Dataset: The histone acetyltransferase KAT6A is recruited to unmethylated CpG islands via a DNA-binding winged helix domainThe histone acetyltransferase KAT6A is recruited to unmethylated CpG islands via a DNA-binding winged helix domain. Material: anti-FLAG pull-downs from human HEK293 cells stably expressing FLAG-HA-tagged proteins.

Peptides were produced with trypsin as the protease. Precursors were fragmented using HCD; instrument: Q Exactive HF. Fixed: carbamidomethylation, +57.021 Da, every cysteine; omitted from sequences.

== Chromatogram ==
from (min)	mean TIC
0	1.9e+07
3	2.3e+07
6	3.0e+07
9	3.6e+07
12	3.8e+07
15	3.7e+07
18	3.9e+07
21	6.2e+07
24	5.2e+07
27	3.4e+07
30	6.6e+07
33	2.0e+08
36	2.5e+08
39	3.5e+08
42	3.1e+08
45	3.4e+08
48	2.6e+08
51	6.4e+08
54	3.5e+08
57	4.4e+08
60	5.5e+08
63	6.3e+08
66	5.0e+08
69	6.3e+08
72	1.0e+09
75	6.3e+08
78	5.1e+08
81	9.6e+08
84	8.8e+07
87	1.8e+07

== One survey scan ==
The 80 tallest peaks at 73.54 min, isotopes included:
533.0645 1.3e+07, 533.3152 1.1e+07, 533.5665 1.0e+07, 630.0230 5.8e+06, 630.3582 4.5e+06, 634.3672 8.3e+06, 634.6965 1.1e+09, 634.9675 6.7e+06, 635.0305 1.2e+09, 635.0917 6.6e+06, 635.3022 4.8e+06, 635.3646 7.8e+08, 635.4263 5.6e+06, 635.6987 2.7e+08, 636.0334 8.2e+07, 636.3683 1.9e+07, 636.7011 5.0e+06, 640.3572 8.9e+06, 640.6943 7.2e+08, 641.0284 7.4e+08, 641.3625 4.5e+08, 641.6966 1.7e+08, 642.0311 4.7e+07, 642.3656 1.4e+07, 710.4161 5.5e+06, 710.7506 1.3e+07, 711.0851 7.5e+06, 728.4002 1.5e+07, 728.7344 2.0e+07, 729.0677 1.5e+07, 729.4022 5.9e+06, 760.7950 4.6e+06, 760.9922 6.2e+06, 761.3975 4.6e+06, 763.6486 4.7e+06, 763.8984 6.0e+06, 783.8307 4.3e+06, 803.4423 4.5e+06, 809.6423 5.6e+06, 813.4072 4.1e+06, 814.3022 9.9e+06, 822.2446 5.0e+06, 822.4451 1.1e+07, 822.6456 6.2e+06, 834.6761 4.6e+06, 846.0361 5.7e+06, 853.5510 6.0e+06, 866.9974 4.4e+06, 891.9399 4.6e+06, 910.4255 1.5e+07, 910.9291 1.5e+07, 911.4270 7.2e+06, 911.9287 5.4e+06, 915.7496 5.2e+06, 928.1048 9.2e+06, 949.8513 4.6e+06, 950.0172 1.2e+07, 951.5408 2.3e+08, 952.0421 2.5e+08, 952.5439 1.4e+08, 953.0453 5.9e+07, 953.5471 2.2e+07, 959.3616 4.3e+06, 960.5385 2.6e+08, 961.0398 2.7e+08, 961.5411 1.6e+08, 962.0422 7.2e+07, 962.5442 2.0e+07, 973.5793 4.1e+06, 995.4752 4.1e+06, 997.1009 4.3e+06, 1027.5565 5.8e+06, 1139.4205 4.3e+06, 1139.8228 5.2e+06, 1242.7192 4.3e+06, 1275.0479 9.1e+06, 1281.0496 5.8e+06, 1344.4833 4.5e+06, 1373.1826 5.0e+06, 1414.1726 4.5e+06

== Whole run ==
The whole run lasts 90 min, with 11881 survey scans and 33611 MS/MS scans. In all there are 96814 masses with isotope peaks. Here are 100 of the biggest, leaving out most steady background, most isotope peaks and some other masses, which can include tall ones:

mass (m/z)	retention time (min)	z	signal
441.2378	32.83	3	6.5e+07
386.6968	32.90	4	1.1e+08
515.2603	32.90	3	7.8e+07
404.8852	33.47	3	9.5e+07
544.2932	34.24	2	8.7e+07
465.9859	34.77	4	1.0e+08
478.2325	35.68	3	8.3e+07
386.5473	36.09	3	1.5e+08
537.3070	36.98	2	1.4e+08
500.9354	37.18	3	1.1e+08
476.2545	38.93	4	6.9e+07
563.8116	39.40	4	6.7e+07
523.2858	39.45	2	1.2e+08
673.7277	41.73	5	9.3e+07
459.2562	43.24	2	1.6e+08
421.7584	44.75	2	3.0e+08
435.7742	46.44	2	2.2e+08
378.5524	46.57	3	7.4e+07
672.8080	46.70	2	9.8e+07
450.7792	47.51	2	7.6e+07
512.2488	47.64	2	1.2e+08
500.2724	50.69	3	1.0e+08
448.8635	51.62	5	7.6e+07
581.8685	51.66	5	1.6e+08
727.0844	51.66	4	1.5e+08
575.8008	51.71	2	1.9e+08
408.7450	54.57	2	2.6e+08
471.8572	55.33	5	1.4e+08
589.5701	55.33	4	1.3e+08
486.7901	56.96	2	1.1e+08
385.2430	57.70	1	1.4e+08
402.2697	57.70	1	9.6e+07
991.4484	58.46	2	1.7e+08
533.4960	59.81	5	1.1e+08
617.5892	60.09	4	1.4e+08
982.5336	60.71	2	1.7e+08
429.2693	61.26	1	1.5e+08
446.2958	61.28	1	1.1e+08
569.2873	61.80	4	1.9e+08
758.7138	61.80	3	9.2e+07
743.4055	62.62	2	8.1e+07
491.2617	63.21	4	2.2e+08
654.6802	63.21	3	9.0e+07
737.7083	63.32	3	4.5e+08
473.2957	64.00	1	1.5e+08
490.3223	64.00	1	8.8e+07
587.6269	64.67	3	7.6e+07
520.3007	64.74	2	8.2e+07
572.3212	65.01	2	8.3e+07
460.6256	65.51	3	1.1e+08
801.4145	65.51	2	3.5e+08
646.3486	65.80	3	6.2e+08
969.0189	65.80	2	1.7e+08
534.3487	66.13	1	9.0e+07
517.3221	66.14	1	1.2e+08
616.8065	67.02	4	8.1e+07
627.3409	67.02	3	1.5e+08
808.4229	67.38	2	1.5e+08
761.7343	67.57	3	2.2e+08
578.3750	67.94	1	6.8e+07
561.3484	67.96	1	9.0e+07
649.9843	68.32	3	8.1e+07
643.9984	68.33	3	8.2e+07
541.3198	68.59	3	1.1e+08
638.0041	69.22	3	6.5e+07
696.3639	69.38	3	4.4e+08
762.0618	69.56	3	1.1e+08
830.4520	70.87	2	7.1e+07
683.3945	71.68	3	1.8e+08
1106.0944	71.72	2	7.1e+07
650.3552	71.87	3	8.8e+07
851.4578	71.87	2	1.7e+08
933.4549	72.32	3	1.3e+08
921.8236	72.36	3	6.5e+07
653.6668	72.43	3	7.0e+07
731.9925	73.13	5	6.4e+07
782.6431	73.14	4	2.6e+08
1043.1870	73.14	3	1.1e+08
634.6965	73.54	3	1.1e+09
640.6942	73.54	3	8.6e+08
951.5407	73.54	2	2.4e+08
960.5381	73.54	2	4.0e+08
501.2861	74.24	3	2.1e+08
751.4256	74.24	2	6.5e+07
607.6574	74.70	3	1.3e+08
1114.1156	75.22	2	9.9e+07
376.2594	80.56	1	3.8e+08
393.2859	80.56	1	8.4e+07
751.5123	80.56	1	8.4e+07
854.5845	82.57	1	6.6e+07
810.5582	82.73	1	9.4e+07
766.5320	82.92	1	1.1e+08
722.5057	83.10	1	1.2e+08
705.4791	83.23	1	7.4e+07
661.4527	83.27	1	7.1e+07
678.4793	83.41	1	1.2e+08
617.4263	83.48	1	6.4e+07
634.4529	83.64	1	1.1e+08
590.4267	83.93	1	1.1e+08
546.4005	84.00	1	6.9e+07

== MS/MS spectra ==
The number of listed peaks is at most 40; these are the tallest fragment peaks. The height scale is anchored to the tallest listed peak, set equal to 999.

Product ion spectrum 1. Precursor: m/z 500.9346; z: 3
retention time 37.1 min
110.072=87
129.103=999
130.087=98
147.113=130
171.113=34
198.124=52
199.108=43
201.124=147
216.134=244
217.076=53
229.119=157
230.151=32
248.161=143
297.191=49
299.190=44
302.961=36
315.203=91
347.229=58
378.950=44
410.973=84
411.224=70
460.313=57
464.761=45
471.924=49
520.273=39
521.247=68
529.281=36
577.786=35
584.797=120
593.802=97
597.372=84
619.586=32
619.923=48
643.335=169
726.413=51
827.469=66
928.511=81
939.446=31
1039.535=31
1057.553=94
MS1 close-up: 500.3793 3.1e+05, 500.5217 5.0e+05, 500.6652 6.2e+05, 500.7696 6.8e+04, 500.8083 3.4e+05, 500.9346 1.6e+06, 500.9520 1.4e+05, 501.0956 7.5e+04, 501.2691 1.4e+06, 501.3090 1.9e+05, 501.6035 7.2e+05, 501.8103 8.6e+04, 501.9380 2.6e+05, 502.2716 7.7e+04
Fragment ions: 147.113 [y1 +K], 248.161 [y2 +T], 347.229 [y3 +V], 460.313 [y4 +L], 597.372 [y5 +H], 299.190 [y5 2+], 726.413 [y6 +E], 827.469 [y7 +T], 928.511 [y8 +T], 464.761 [y8 2+], 1057.553 [y9 +E], 529.281 [y9 2+], 593.802 [y10 2+ +E], 643.335 [y11 2+ +V], 471.924 [y12 3+ +K], 216.134 [b2 +SK], 315.203 [b3 +V], 521.247 [b9 2+], 577.786 [b10 2+ +L], 129.103 [y1-H2O], 130.087 [y1-NH3], 230.151 [y2-H2O], 1039.535 [y9-H2O], 520.273 [y9-H2O 2+], 584.797 [y10-H2O 2+], 198.124 [b2-H2O], 199.108 [b2-NH3], 297.191 [b3-H2O], 201.124 [internal-VT], 229.119 [internal-VE], 110.072 [H immonium]
Ranked matches:
* SKVEETTEHLVTK | 99%
Source protein: Kinesin-like protein KIF11 (KIF11, P52732)

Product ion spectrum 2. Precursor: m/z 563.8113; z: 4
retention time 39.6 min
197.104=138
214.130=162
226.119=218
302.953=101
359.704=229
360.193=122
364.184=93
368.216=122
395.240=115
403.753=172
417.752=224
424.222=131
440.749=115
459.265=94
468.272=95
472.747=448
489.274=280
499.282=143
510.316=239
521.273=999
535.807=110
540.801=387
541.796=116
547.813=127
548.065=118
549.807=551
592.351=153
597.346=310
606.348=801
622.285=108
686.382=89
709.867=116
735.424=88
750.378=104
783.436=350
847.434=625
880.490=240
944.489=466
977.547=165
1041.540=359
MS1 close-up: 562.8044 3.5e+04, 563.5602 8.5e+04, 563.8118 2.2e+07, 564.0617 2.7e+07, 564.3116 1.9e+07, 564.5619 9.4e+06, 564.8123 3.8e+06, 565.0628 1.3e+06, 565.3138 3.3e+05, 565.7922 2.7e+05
Fragment ions: 622.285 [y5], 750.378 [y6 +K], 847.434 [y7 +P], 424.222 [y7 2+], 944.489 [y8 +P], 472.747 [y8 2+], 1041.540 [y9 +P], 521.273 [y9 2+], 709.867 [y12 2+ +YTI], 214.130 [b2 +GR], 510.316 [b5 +PKA], 735.424 [b7 +PQ], 368.216 [b7 2+], 417.752 [b8 2+ +V], 499.282 [b9 2+ +Y], 549.807 [b10 2+ +T], 606.348 [b11 2+ +I], 880.490 [b16 2+], 686.382 [y6-CH4SO], 783.436 [y7-CH4SO], 440.749 [y8-CH4SO 2+], 977.547 [y9-CH4SO], 489.274 [y9-CH4SO 2+], 197.104 [b2-NH3], 359.704 [b7-NH3 2+], 540.801 [b10-H2O 2+], 597.346 [b11-H2O 2+], 547.813 [parent-CH4SO 4+], 226.119 [internal-PQ], 364.184 [internal-VYT], 548.065 [parent-CH4SO 4+ isotope]
Ranked matches:
* GRPKAPQVYTIPPPKEQM[Oxidation]AK | 99%

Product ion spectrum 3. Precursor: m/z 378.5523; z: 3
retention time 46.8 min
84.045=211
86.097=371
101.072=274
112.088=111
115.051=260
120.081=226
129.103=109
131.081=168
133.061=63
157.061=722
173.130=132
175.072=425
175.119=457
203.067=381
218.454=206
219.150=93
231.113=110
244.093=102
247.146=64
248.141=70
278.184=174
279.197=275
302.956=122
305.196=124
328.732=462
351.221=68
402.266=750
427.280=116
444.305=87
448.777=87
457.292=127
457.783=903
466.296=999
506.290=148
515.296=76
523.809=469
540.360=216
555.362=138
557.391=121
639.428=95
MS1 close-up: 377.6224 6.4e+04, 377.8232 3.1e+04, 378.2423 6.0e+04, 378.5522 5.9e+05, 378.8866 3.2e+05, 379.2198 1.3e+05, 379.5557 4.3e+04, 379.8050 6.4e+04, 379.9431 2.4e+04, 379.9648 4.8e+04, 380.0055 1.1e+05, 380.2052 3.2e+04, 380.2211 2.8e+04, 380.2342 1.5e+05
Fragment ions: 175.119 [y1 +R], 444.305 [y3 +IR], 557.391 [y4 +I], 279.197 [y4 2+], 328.732 [y5 2+ +V], 402.266 [y6 2+ +F], 466.296 [y7 2+ +Q], 523.809 [y8 2+ +D], 203.067 [b2 +SD], 427.280 [y3-NH3], 540.360 [y4-NH3], 639.428 [y5-NH3], 457.783 [y7-NH3 2+], 515.296 [y8-NH3 2+], 175.072 [a2], 219.150 [internal-FV-CO], 244.093 [internal-DQ], 247.146 [internal-FV], 84.045 [Q-NH3 immonium], 86.097 [L/I immonium], 101.072 [Q immonium], 112.088 [R-NH3 immonium], 120.081 [F immonium]
Ranked matches:
* SDQFVIIRR | 99%
Source protein: Histone acetyltransferase KAT6A (KAT6A, Q92794)

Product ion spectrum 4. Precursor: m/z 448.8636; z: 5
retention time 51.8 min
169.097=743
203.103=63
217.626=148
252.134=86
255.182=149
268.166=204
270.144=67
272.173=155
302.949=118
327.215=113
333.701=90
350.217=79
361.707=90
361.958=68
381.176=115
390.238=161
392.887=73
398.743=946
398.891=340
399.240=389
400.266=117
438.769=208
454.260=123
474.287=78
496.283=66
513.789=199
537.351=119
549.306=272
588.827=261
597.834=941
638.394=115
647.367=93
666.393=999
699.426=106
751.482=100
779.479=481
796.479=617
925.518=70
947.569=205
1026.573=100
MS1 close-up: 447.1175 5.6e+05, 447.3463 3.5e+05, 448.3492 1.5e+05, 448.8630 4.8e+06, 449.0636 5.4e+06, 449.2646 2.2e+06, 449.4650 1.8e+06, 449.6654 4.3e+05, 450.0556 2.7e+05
Fragment ions: 272.173 [y2 +PR], 400.266 [y3 +K], 699.426 [y6 +GNK], 350.217 [y6 2+], 796.479 [y7 +P], 398.743 [y7 2+], 925.518 [y8 +E], 1026.573 [y9 +T], 513.789 [y9 2+], 549.306 [y10 2+ +A], 597.834 [y11 2+ +P], 398.891 [y11 3+], 647.367 [y12 2+ +V], 327.215 [b3 +GLR], 537.351 [b5 +PL], 666.393 [b6 +E], 333.701 [b6 2+], 779.479 [b7 +L], 390.238 [b7 2+], 438.769 [b8 2+ +P], 947.569 [b9 +A], 474.287 [b9 2+], 454.260 [y8-H2O 2+], 588.827 [y11-H2O 2+], 638.394 [a6], 751.482 [a7], 169.097 [internal-PA], 252.134 [internal-PAT-H2O], 268.166 [internal-PAV], 270.144 [internal-PAT]
Ranked matches:
* GLRPLELPAVPATEPGNKKPR | 99%
Source protein: Spindlin interactor and repressor of chromatin-binding protein (SPINDOC, Q9BUA3)

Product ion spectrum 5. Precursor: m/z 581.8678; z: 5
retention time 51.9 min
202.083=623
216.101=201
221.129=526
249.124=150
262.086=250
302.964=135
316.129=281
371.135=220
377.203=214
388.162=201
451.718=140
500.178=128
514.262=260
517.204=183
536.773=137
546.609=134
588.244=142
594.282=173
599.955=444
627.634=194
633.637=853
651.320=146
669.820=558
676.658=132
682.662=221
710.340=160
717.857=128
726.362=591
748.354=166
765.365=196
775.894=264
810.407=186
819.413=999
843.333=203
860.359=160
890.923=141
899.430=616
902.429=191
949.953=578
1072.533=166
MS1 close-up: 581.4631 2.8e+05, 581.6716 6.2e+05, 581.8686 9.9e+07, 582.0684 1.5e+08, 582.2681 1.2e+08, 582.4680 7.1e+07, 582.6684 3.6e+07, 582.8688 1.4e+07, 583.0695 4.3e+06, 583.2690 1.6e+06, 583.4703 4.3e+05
Fragment ions: 377.203 [y3 +TEK], 514.262 [y4 +H], 651.320 [y5 +H], 765.365 [y6 +N], 902.429 [y7 +H], 451.718 [y7 2+], 1072.533 [y9 +GL], 536.773 [y9 2+], 669.820 [y11 2+ +HE], 726.362 [y12 2+ +L], 775.894 [y13 2+ +V], 819.413 [y14 2+ +S], 546.609 [y14 3+], 899.430 [y15 2+ +C], 599.955 [y15 3+], 949.953 [y16 2+ +T], 633.637 [y16 3+], 682.662 [y17 3+ +F], 202.083 [b2 +SN], 388.162 [b3 +W], 517.204 [b4 +E], 588.244 [b5 +A], 860.359 [b8 +GNT], 249.124 [y4-NH3 2+], 717.857 [y12-NH3 2+], 810.407 [y14-H2O 2+], 890.923 [y15-NH3 2+], 371.135 [b3-NH3], 500.178 [b4-NH3], 843.333 [b8-NH3], 216.101 [internal-NT], 262.086 [internal-TC], 316.129 [internal-WE]
Ranked matches:
* SNWEAGNTFTCSVLHEGLHNHHTEK | 99%

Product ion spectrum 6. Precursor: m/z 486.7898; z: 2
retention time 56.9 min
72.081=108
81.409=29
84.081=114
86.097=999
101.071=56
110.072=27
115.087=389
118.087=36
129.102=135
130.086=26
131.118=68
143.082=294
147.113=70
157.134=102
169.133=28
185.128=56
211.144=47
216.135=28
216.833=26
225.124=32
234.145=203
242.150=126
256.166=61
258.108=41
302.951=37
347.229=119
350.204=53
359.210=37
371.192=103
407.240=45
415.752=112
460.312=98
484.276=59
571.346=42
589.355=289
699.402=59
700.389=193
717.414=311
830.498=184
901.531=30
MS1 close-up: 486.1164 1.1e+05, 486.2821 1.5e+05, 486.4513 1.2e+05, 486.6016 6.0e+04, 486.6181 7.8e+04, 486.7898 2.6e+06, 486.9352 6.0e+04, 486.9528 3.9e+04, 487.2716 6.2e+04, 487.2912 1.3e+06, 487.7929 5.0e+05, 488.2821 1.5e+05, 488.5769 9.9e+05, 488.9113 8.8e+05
Fragment ions: 147.113 [y1 +K], 234.145 [y2 +S], 347.229 [y3 +L], 460.312 [y4 +L], 589.355 [y5 +E], 717.414 [y6 +Q], 359.210 [y6 2+], 830.498 [y7 +L], 415.752 [y7 2+], 901.531 [y8 +A], 143.082 [b2 +AA], 256.166 [b3 +L], 129.102 [y1-H2O], 130.086 [y1-NH3], 216.135 [y2-H2O], 571.346 [y5-H2O], 699.402 [y6-H2O], 700.389 [y6-NH3], 350.204 [y6-H2O 2+], 407.240 [y7-NH3 2+], 115.087 [a2], 157.134 [internal-AL-CO], 185.128 [internal-AL], 242.150 [internal-LQ], 258.108 [internal-QE], 371.192 [internal-LQE], 484.276 [internal-LQEL], 84.081 [K-NH3 immonium], 86.097 [L/I immonium], 101.071 [Q immonium]
Ranked matches:
* AALQELLSK | 99%
Source protein: Small ribosomal subunit protein eS25 (RPS25, P62851)

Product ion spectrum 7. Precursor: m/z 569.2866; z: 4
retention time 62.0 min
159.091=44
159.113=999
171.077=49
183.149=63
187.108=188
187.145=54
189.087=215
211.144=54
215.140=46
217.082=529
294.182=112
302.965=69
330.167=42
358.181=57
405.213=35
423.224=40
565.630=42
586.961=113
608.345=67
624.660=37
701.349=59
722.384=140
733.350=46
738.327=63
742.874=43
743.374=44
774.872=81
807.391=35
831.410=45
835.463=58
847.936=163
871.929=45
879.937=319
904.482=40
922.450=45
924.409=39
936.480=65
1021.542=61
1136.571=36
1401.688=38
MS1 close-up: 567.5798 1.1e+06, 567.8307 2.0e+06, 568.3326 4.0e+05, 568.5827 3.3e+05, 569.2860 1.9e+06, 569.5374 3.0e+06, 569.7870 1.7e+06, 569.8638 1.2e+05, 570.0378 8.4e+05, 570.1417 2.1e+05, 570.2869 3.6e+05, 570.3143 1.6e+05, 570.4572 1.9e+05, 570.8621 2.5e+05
Fragment ions: 294.182 [y2 +FK], 423.224 [y3 +E], 608.345 [y5 +GK], 722.384 [y6 +N], 835.463 [y7 +L], 1021.542 [y8 +W], 1136.571 [y9 +D], 1401.688 [y11 +HQ], 701.349 [y11 2+], 774.872 [y12 2+ +M[Oxidation]], 831.410 [y13 2+ +I], 879.937 [y14 2+ +P], 586.961 [y14 3+], 936.480 [y15 2+ +L], 624.660 [y15 3+], 187.108 [b2 +SV], 405.213 [y3-H2O], 742.874 [y12-CH4SO 2+], 847.936 [y14-CH4SO 2+], 904.482 [y15-CH4SO 2+], 159.113 [a2], 183.149 [internal-LP-CO], 189.087 [internal-SE-CO], 211.144 [internal-LP], 217.082 [internal-SE], 330.167 [internal-SEL], 358.181 [internal-PIM[Oxidation]], 738.327 [internal-PIM[Oxidation]HQD], 159.091 [W immonium], 743.374 [y12-CH4SO 2+ isotope]
Ranked matches:
* SVSELPIM[Oxidation]HQDWLNGKEFK | 99%

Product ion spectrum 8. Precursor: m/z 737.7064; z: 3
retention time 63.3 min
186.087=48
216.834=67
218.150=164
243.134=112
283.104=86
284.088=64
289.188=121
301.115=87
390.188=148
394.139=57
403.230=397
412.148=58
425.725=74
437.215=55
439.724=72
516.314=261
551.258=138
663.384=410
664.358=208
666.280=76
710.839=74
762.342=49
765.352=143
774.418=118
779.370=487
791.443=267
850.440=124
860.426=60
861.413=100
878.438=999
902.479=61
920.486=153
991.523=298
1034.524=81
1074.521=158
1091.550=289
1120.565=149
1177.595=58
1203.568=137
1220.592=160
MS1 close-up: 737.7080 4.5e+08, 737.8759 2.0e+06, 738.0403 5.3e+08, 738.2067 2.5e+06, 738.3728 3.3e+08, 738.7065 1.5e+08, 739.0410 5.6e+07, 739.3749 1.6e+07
Fragment ions: 218.150 [y2 +AK], 289.188 [y3 +A], 403.230 [y4 +N], 516.314 [y5 +I], 663.384 [y6 +F], 791.443 [y7 +Q], 920.486 [y8 +E], 1034.524 [y9 +N], 1091.550 [y10 +G], 1220.592 [y11 +E], 437.215 [b4], 551.258 [b5 +N], 779.370 [b7 +ID], 390.188 [b7 2+], 878.438 [b8 +V], 439.724 [b8 2+], 991.523 [b9 +L], 1120.565 [b10 +E], 1177.595 [b11 +G], 710.839 [b13 2+ +NE], 774.418 [y7-NH3], 902.479 [y8-H2O], 1074.521 [y10-NH3], 1203.568 [y11-NH3], 762.342 [b7-NH3], 860.426 [b8-H2O], 861.413 [b8-NH3], 850.440 [a8], 186.087 [internal-NA], 243.134 [internal-LE], 283.104 [internal-EGN-H2O], 301.115 [internal-EGN]
Ranked matches:
* LGEHNIDVLEGNEQFINAAK | 99%
Source protein: Trypsin (P00761, Sus scrofa), a common contaminant

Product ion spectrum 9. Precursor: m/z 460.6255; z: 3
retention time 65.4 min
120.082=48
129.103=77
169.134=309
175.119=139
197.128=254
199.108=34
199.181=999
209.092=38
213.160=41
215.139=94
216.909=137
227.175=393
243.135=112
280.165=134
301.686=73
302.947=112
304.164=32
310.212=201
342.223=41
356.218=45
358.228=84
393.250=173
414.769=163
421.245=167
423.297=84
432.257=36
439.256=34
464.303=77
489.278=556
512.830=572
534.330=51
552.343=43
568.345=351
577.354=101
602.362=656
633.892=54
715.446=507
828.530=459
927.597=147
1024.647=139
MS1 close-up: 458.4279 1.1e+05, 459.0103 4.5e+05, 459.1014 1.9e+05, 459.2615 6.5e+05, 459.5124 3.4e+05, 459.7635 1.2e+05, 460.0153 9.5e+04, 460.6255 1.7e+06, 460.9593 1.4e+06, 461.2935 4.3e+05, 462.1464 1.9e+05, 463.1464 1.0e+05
Fragment ions: 175.119 [y1 +R], 304.164 [y2 +E], 432.257 [y3 +K], 489.278 [y4 +G], 602.362 [y5 +L], 301.686 [y5 2+], 715.446 [y6 +L], 358.228 [y6 2+], 828.530 [y7 +L], 414.769 [y7 2+], 927.597 [y8 +V], 464.303 [y8 2+], 1024.647 [y9 +P], 512.830 [y9 2+], 342.223 [y9 3+], 577.354 [y10 2+ +E], 633.892 [y11 2+ +L], 227.175 [b2 +LL], 356.218 [b3 +E], 552.343 [b5 +PV], 568.345 [y10-H2O 2+], 534.330 [b5-H2O], 199.181 [a2], 169.134 [internal-PV-CO], 197.128 [internal-PV], 213.160 [internal-VL], 215.139 [internal-LE-CO], 243.135 [internal-LE], 310.212 [internal-PVL], 423.297 [internal-PVLL], 439.256 [internal-LEPV]
Ranked matches:
* LLEPVLLLGKER | 99%
Source protein: Small ribosomal subunit protein uS9 (RPS16, P62249)

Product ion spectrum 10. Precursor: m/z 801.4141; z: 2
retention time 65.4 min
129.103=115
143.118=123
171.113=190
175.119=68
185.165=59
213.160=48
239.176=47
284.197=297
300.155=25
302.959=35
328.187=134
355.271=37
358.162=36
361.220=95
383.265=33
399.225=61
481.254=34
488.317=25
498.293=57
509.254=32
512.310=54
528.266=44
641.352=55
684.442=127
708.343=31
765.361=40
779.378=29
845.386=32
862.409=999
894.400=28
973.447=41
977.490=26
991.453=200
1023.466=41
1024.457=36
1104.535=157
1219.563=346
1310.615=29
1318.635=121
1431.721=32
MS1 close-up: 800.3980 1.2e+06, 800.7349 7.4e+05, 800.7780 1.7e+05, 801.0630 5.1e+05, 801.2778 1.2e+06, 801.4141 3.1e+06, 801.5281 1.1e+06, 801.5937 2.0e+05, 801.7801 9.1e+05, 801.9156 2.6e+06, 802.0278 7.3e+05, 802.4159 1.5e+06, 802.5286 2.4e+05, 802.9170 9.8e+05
Fragment ions: 175.119 [y1 +R], 361.220 [y3 +SV], 765.361 [y7], 862.409 [y8 +P], 991.453 [y9 +E], 1104.535 [y10 +L], 1219.563 [y11 +D], 1318.635 [y12 +V], 1431.721 [y13 +L], 171.113 [b2 +AV], 284.197 [b3 +L], 383.265 [b4 +V], 498.293 [b5 +D], 845.386 [y8-NH3], 973.447 [y9-H2O], 143.118 [a2], 355.271 [a4], 185.165 [internal-VL-CO], 213.160 [internal-VL], 328.187 [internal-LVD], 358.162 [internal-DLE]
Ranked matches:
* AVLVDLEPGTMDSVR | 99%
Source protein: Tubulin beta-4B chain (TUBB4B, P68371) (or a close relative)

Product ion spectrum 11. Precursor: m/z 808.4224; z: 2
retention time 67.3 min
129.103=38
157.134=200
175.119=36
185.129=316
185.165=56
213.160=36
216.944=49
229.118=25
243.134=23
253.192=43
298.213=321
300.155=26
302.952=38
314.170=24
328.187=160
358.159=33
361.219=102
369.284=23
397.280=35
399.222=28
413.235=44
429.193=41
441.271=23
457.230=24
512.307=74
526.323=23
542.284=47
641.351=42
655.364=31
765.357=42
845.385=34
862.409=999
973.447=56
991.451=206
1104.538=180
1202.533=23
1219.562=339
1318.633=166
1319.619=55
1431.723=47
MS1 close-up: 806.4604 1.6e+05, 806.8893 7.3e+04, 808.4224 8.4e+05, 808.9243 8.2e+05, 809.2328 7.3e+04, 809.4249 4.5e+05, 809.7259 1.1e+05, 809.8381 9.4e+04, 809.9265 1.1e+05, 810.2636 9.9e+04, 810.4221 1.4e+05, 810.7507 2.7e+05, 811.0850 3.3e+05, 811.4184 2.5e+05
Fragment ions: 175.119 [y1 +R], 361.219 [y3 +SV], 765.357 [y7], 862.409 [y8 +P], 991.451 [y9 +E], 1104.538 [y10 +L], 1219.562 [y11 +D], 1318.633 [y12 +V], 1431.723 [y13 +L], 185.129 [b2 +AI], 298.213 [b3 +L], 397.280 [b4 +V], 512.307 [b5 +D], 845.385 [y8-NH3], 973.447 [y9-H2O], 1202.533 [y11-NH3], 157.134 [a2], 369.284 [a4], 185.165 [internal-LV-CO], 213.160 [internal-LV], 229.118 [internal-DL], 243.134 [internal-LE], 328.187 [internal-LVD], 358.159 [internal-DLE], 441.271 [internal-ILVD], 457.230 [internal-VDLE]
Ranked matches:
* AILVDLEPGTMDSVR | 99%
Source protein: Tubulin beta chain (TUBB, P07437) (or a close relative)

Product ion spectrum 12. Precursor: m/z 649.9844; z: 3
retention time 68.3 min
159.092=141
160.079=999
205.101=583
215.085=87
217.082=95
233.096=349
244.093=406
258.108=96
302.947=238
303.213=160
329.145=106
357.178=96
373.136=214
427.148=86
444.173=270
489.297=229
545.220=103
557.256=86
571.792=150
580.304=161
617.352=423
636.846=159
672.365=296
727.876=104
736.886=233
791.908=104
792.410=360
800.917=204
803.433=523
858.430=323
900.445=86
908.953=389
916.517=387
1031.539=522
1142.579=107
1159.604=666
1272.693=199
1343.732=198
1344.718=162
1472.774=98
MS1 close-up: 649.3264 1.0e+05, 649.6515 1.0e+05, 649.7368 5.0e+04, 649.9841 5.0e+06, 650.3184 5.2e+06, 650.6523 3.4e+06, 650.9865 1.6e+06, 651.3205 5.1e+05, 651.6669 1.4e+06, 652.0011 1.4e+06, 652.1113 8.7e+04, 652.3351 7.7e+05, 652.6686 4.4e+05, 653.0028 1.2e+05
Fragment ions: 303.213 [y2 +RK], 489.297 [y3 +W], 617.352 [y4 +Q], 803.433 [y5 +W], 916.517 [y6 +L], 1031.539 [y7 +D], 1159.604 [y8 +Q], 580.304 [y8 2+], 1272.693 [y9 +I], 636.846 [y9 2+], 1343.732 [y10 +A], 672.365 [y10 2+], 1472.774 [y11 +E], 736.886 [y11 2+], 800.917 [y12 2+ +Q], 858.430 [y13 2+ +D], 908.953 [y14 2+ +T], 233.096 [b2 +MT], 1142.579 [y8-NH3], 571.792 [y8-NH3 2+], 727.876 [y11-H2O 2+], 791.908 [y12-H2O 2+], 792.410 [y12-NH3 2+], 900.445 [y14-NH3 2+], 215.085 [b2-H2O], 205.101 [a2], 217.082 [internal-TD], 244.093 [internal-DQ], 258.108 [internal-QE], 329.145 [internal-QEA], 357.178 [internal-IQD], 373.136 [internal-DQE], 444.173 [internal-DQEA], 159.092 [W immonium]
Ranked matches:
* MTDQEAIQDLWQWRK | 99%
Source protein: Nucleophosmin (NPM1, P06748)

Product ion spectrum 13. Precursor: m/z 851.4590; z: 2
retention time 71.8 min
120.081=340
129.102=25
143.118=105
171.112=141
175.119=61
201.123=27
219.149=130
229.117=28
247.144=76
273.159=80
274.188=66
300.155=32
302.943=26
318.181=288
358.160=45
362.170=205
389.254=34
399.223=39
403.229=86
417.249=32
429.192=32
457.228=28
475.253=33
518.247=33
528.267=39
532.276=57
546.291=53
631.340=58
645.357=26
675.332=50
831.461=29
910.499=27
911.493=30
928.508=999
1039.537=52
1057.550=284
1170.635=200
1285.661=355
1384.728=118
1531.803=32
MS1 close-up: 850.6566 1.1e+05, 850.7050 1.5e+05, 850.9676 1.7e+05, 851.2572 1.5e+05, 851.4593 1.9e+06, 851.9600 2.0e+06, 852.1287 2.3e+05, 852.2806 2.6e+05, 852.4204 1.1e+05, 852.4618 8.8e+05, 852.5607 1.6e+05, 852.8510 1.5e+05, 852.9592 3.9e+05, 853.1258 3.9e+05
Fragment ions: 175.119 [y1 +R], 274.188 [y2 +V], 403.229 [y3 +E], 631.340 [y5 +ID], 831.461 [y7 +TV], 928.508 [y8 +P], 1057.550 [y9 +E], 1170.635 [y10 +L], 1285.661 [y11 +D], 1384.728 [y12 +V], 1531.803 [y13 +F], 171.112 [b2 +AV], 318.181 [b3 +F], 417.249 [b4 +V], 532.276 [b5 +D], 645.357 [b6 +L], 910.499 [y8-H2O], 1039.537 [y9-H2O], 143.118 [a2], 389.254 [a4], 201.123 [internal-TV], 219.149 [internal-VF-CO], 229.117 [internal-DL], 247.144 [internal-VF], 358.160 [internal-DLE], 362.170 [internal-FVD], 457.228 [internal-VDLE], 475.253 [internal-FVDL], 120.081 [F immonium]
Ranked matches:
* AVFVDLEPTVIDEVR | 99%
Source protein: Tubulin alpha-1A chain (TUBA1A, Q71U36) (or a close relative)

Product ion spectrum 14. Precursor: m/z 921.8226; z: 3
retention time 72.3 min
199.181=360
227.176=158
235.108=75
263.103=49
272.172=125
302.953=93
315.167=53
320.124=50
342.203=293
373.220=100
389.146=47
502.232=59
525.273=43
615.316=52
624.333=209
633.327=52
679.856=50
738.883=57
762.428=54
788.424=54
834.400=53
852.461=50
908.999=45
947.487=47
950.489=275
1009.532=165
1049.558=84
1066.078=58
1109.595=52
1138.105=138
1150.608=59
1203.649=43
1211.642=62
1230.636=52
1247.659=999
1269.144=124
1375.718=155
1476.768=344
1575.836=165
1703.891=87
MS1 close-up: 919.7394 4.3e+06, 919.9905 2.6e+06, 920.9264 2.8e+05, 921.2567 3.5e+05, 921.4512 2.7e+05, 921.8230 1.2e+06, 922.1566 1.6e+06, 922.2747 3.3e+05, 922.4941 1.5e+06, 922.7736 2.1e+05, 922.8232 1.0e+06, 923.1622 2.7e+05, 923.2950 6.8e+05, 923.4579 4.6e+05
Fragment ions: 272.172 [y2 +PR], 373.220 [y3 +T], 762.428 [y6 +NFK], 950.489 [y8 +GM], 1049.558 [y9 +V], 1150.608 [y10 +T], 1247.659 [y11 +P], 624.333 [y11 2+], 1375.718 [y12 +Q], 1476.768 [y13 +T], 738.883 [y13 2+], 1575.836 [y14 +V], 788.424 [y14 2+], 1703.891 [y15 +Q], 908.999 [y16 2+ +L], 1009.532 [y18 2+ +SN], 1066.078 [y19 2+ +L], 1109.595 [y20 2+ +S], 1138.105 [y21 2+ +G], 1211.642 [y22 2+ +F], 1269.144 [y23 2+ +D], 227.176 [b2 +LL], 342.203 [b3 +D], 633.327 [b6 +FGS], 947.487 [b9 +LSN], 1230.636 [y11-NH3], 679.856 [y12-NH3 2+], 615.316 [b6-H2O], 199.181 [a2], 235.108 [internal-DF-CO], 263.103 [internal-DF], 315.167 [internal-LSN], 320.124 [internal-DFG]
Ranked matches:
* LLDFGSLSNLQVTQPTVGMNFKTPR | 99%
Source protein: Small ribosomal subunit protein eS17 (RPS17, P08708)

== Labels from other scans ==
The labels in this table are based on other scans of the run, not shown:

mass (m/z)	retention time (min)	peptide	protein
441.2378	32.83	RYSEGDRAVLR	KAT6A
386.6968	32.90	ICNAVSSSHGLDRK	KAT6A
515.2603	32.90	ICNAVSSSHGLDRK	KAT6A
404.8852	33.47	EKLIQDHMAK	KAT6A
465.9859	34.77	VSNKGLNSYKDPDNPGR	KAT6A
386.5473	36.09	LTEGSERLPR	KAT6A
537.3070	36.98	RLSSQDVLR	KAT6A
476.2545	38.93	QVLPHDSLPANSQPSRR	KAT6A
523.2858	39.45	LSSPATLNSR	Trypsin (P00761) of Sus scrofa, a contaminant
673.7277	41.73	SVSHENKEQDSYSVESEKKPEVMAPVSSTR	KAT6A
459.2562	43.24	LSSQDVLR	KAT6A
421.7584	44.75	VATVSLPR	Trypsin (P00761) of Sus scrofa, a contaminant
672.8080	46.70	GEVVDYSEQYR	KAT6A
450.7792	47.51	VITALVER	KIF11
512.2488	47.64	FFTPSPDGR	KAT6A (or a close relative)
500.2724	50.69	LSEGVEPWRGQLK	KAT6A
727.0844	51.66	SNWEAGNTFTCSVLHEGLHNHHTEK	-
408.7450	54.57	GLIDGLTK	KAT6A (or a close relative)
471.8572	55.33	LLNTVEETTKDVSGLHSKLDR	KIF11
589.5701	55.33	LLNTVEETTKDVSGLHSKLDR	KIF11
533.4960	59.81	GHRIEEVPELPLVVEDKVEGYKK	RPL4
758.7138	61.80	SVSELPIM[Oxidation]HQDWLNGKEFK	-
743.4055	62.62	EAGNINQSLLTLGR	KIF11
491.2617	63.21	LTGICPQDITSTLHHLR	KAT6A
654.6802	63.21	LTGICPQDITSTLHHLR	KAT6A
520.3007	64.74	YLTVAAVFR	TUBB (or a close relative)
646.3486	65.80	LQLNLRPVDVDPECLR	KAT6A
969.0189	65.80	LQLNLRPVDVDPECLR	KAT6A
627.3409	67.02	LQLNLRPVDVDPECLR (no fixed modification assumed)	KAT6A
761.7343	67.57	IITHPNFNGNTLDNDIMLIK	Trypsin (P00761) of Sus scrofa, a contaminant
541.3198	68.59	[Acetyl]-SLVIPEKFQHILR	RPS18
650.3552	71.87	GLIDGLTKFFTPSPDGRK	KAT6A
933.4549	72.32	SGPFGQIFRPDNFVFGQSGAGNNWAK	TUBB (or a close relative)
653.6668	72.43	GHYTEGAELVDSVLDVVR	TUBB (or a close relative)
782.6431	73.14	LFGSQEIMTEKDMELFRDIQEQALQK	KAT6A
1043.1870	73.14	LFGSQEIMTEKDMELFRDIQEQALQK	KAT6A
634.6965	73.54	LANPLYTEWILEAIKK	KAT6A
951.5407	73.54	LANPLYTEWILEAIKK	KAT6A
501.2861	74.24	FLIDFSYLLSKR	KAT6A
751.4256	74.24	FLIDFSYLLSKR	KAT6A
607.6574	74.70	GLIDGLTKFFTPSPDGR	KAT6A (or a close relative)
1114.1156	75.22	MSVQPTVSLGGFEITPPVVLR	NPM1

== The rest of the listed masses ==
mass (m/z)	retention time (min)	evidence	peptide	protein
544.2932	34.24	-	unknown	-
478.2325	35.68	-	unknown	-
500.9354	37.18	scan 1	SKVEETTEHLVTK	KIF11
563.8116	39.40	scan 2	GRPKAPQVYTIPPPKEQM[Oxidation]AK	-
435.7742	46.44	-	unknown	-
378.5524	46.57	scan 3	SDQFVIIRR	KAT6A
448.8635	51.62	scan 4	GLRPLELPAVPATEPGNKKPR	SPINDOC
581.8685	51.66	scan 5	SNWEAGNTFTCSVLHEGLHNHHTEK	-
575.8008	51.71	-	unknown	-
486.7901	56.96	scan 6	AALQELLSK	RPS25
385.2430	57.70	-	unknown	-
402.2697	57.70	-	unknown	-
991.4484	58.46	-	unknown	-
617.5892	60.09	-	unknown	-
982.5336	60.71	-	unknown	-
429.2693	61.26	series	likely an ethoxylated polymer, in a series with steps of C2H4O	-
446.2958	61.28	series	likely an ethoxylated polymer, in a series with steps of C2H4O	-
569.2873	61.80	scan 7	SVSELPIM[Oxidation]HQDWLNGKEFK	-
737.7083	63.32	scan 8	LGEHNIDVLEGNEQFINAAK	Trypsin (P00761) of Sus scrofa, a contaminant
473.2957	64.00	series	likely an ethoxylated polymer, in a series with steps of C2H4O	-
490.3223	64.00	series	likely an ethoxylated polymer, in a series with steps of C2H4O	-
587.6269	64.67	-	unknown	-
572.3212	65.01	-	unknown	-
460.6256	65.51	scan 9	LLEPVLLLGKER	RPS16
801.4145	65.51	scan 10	AVLVDLEPGTMDSVR	TUBB4B (or a close relative)
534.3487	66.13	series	likely an ethoxylated polymer, in a series with steps of C2H4O	-
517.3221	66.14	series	likely an ethoxylated polymer, in a series with steps of C2H4O	-
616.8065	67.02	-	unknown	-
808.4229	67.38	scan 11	AILVDLEPGTMDSVR	TUBB (or a close relative)
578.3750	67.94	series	likely an ethoxylated polymer, in a series with steps of C2H4O	-
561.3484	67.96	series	likely an ethoxylated polymer, in a series with steps of C2H4O	-
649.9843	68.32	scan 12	MTDQEAIQDLWQWRK	NPM1
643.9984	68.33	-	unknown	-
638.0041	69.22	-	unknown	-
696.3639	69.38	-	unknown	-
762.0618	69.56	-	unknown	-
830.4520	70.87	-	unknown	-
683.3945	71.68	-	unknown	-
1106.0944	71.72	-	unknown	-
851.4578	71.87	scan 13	AVFVDLEPTVIDEVR	TUBA1A (or a close relative)
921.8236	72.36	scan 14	LLDFGSLSNLQVTQPTVGMNFKTPR	RPS17
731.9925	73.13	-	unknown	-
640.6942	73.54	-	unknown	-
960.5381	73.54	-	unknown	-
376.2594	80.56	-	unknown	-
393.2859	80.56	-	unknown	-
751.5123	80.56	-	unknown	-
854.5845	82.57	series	likely an ethoxylated polymer, in a series with steps of C2H4O	-
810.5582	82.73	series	likely an ethoxylated polymer, in a series with steps of C2H4O	-
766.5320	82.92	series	likely an ethoxylated polymer, in a series with steps of C2H4O	-
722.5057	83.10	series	likely an ethoxylated polymer, in a series with steps of C2H4O	-
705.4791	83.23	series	likely an ethoxylated polymer, in a series with steps of C2H4O	-
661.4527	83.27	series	likely an ethoxylated polymer, in a series with steps of C2H4O	-
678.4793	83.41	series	likely an ethoxylated polymer, in a series with steps of C2H4O	-
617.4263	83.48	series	likely an ethoxylated polymer, in a series with steps of C2H4O	-
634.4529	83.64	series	likely an ethoxylated polymer, in a series with steps of C2H4O	-
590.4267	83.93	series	likely an ethoxylated polymer, in a series with steps of C2H4O	-
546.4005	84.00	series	likely an ethoxylated polymer, in a series with steps of C2H4O	-

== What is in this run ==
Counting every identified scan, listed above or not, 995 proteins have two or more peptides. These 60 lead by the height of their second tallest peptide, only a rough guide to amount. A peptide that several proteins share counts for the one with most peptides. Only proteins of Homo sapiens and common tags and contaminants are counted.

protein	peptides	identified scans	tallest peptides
Histone acetyltransferase KAT6A (KAT6A, Q92794)	228	538	1.1e+09 6.2e+08 2.6e+08
Trypsin (P00761, Sus scrofa), a common contaminant	18	51	4.5e+08 3.0e+08 2.2e+08
Tubulin alpha-1A chain (TUBA1A, Q71U36) (or a close relative)	37	70	2.6e+08 1.7e+08 3.7e+07
Tubulin beta chain (TUBB, P07437)	40	93	2.0e+08 1.5e+08 1.3e+08
Kinesin-like protein KIF11 (KIF11, P52732)	89	174	1.4e+08 1.1e+08 8.1e+07
Nucleophosmin (NPM1, P06748)	25	99	9.9e+07 8.5e+07 8.1e+07
Spindlin interactor and repressor of chromatin-binding protein (SPINDOC, Q9BUA3)	21	46	7.6e+07 6.3e+07 4.7e+07
Small ribosomal subunit protein uS17 (RPS11, P62280)	34	47	5.9e+07 5.8e+07 1.7e+07
Tubulin beta-4B chain (TUBB4B, P68371)	8	26	3.5e+08 5.6e+07 5.3e+07
Eukaryotic translation initiation factor 4B (EIF4B, P23588)	73	167	5.2e+07 5.2e+07 5.1e+07
Large ribosomal subunit protein uL4 (RPL4, P36578)	54	86	1.1e+08 5.1e+07 3.7e+07
Small ribosomal subunit protein uS10 (RPS20, P60866)	15	23	5.1e+07 4.9e+07 1.4e+07
Small ribosomal subunit protein eS8 (RPS8, P62241)	30	54	5.2e+07 4.7e+07 3.6e+07
Small ribosomal subunit protein eS19 (RPS19, P39019)	27	51	5.3e+07 4.7e+07 3.5e+07
Small ribosomal subunit protein uS9 (RPS16, P62249)	21	56	1.1e+08 4.6e+07 3.5e+07
U4/U6 small nuclear ribonucleoprotein Prp31 (PRPF31, Q8WWY3)	48	79	4.7e+07 4.4e+07 2.5e+07
Small ribosomal subunit protein eS7 (RPS7, P62081)	33	54	1.1e+08 4.0e+07 3.3e+07
Large ribosomal subunit protein uL5 (RPL11, P62913)	17	26	5.7e+07 3.9e+07 1.3e+07
Small ribosomal subunit protein eS6 (RPS6, P62753)	34	61	6.2e+07 3.4e+07 2.4e+07
Large ribosomal subunit protein uL23 (RPL23A, P62750)	19	27	6.3e+07 3.4e+07 2.3e+07
Small ribosomal subunit protein uS15 (RPS13, P62277)	26	40	5.2e+07 3.3e+07 3.0e+07
Large ribosomal subunit protein eL24 (RPL24, P83731)	13	24	5.1e+07 3.1e+07 2.1e+07
Elongation factor 1-alpha 1 (EEF1A1, P68104) (or a close relative)	34	61	3.5e+07 3.0e+07 2.6e+07
Histone H1.2 (H1-2, P16403)	20	27	3.8e+07 2.9e+07 1.2e+07
Large ribosomal subunit protein uL15 (RPL27A, P46776)	13	21	3.0e+07 2.9e+07 2.4e+07
Large ribosomal subunit protein eL8 (RPL7A, P62424)	30	42	2.8e+07 2.8e+07 1.1e+07
Keratin, type II cytoskeletal 1 (KRT1, P04264), a common contaminant	30	38	3.7e+07 2.8e+07 1.7e+07
Large ribosomal subunit protein eL21 (RPL21, P46778)	18	32	2.8e+07 2.7e+07 2.2e+07
Small ribosomal subunit protein eS25 (RPS25, P62851)	17	28	1.1e+08 2.7e+07 1.4e+07
Large ribosomal subunit protein uL29 (RPL35, P42766)	10	19	2.7e+07 2.7e+07 1.6e+07
rRNA 2'-O-methyltransferase fibrillarin (FBL, P22087)	13	23	2.7e+07 2.6e+07 5.3e+06
Small ribosomal subunit protein eS1 (RPS3A, P61247)	48	92	5.3e+07 2.5e+07 2.3e+07
Large ribosomal subunit protein uL30 (RPL7, P18124)	34	51	3.4e+07 2.5e+07 1.8e+07
Large ribosomal subunit protein uL16 (RPL10, P27635)	23	41	5.3e+07 2.5e+07 2.3e+07
Ubiquitin-like FUBI-ribosomal protein eS30 fusion protein (FAU, P62861)	5	7	2.8e+07 2.3e+07 1.9e+06
Small ribosomal subunit protein uS13 (RPS18, P62269)	35	53	1.1e+08 2.2e+07 2.0e+07
Large ribosomal subunit protein uL24 (RPL26, P61254)	24	37	3.7e+07 2.2e+07 2.1e+07
Small ribosomal subunit protein uS12 (RPS23, P62266)	14	34	4.8e+07 2.2e+07 1.5e+07
Large ribosomal subunit protein eL18 (RPL18, Q07020)	22	31	3.0e+07 2.2e+07 2.2e+07
Large ribosomal subunit protein uL14 (RPL23, P62829)	14	43	4.7e+07 2.1e+07 2.0e+07
Small ribosomal subunit protein eS17 (RPS17, P08708)	17	28	6.5e+07 2.1e+07 1.7e+07
Large ribosomal subunit protein eL31 (RPL31, P62899)	14	18	3.2e+07 2.1e+07 1.1e+07
Large ribosomal subunit protein uL3 (RPL3, P39023)	46	82	2.4e+07 2.0e+07 1.8e+07
Large ribosomal subunit protein eL13 (RPL13, P26373)	30	47	3.0e+07 2.0e+07 1.9e+07
Small ribosomal subunit protein uS7 (RPS5, P46782)	24	45	2.8e+07 2.0e+07 1.7e+07
ADP/ATP translocase 2 (SLC25A5, P05141)	24	32	3.1e+07 1.9e+07 1.8e+07
Small ribosomal subunit protein uS3 (RPS3, P23396)	34	57	4.4e+07 1.8e+07 1.2e+07
Large ribosomal subunit protein eL28 (RPL28, P46779)	21	40	2.7e+07 1.8e+07 1.1e+07
Small ribosomal subunit protein eS28 (RPS28, P62857)	13	24	4.1e+07 1.8e+07 1.2e+07
E3 ubiquitin-protein ligase TRIM21 (TRIM21, P19474)	11	13	3.8e+07 1.8e+07 5.7e+06
Large ribosomal subunit protein eL38 (RPL38, P63173)	8	13	2.4e+07 1.8e+07 1.6e+06
Small ribosomal subunit protein uS11 (RPS14, P62263)	13	23	2.0e+07 1.7e+07 1.7e+07
RNA-binding protein 10 (RBM10, P98175)	59	95	1.6e+07 1.6e+07 1.4e+07
Large ribosomal subunit protein uL13 (RPL13A, P40429)	26	50	3.6e+07 1.6e+07 1.5e+07
Large ribosomal subunit protein eL19 (RPL19, P84098)	28	45	1.8e+07 1.6e+07 9.6e+06
Large ribosomal subunit protein eL20 (RPL18A, Q02543)	26	41	1.9e+07 1.6e+07 1.2e+07
Small ribosomal subunit protein eS10 (RPS10, P46783)	16	31	3.3e+07 1.6e+07 8.7e+06
Actin, cytoplasmic 1 (ACTB, P60709)	28	38	2.1e+07 1.4e+07 8.8e+06
Spindlin-1 (SPIN1, Q9Y657)	18	28	1.9e+07 1.4e+07 1.3e+07
Small ribosomal subunit protein eS26 (RPS26, P62854)	7	19	2.8e+07 1.4e+07 1.1e+07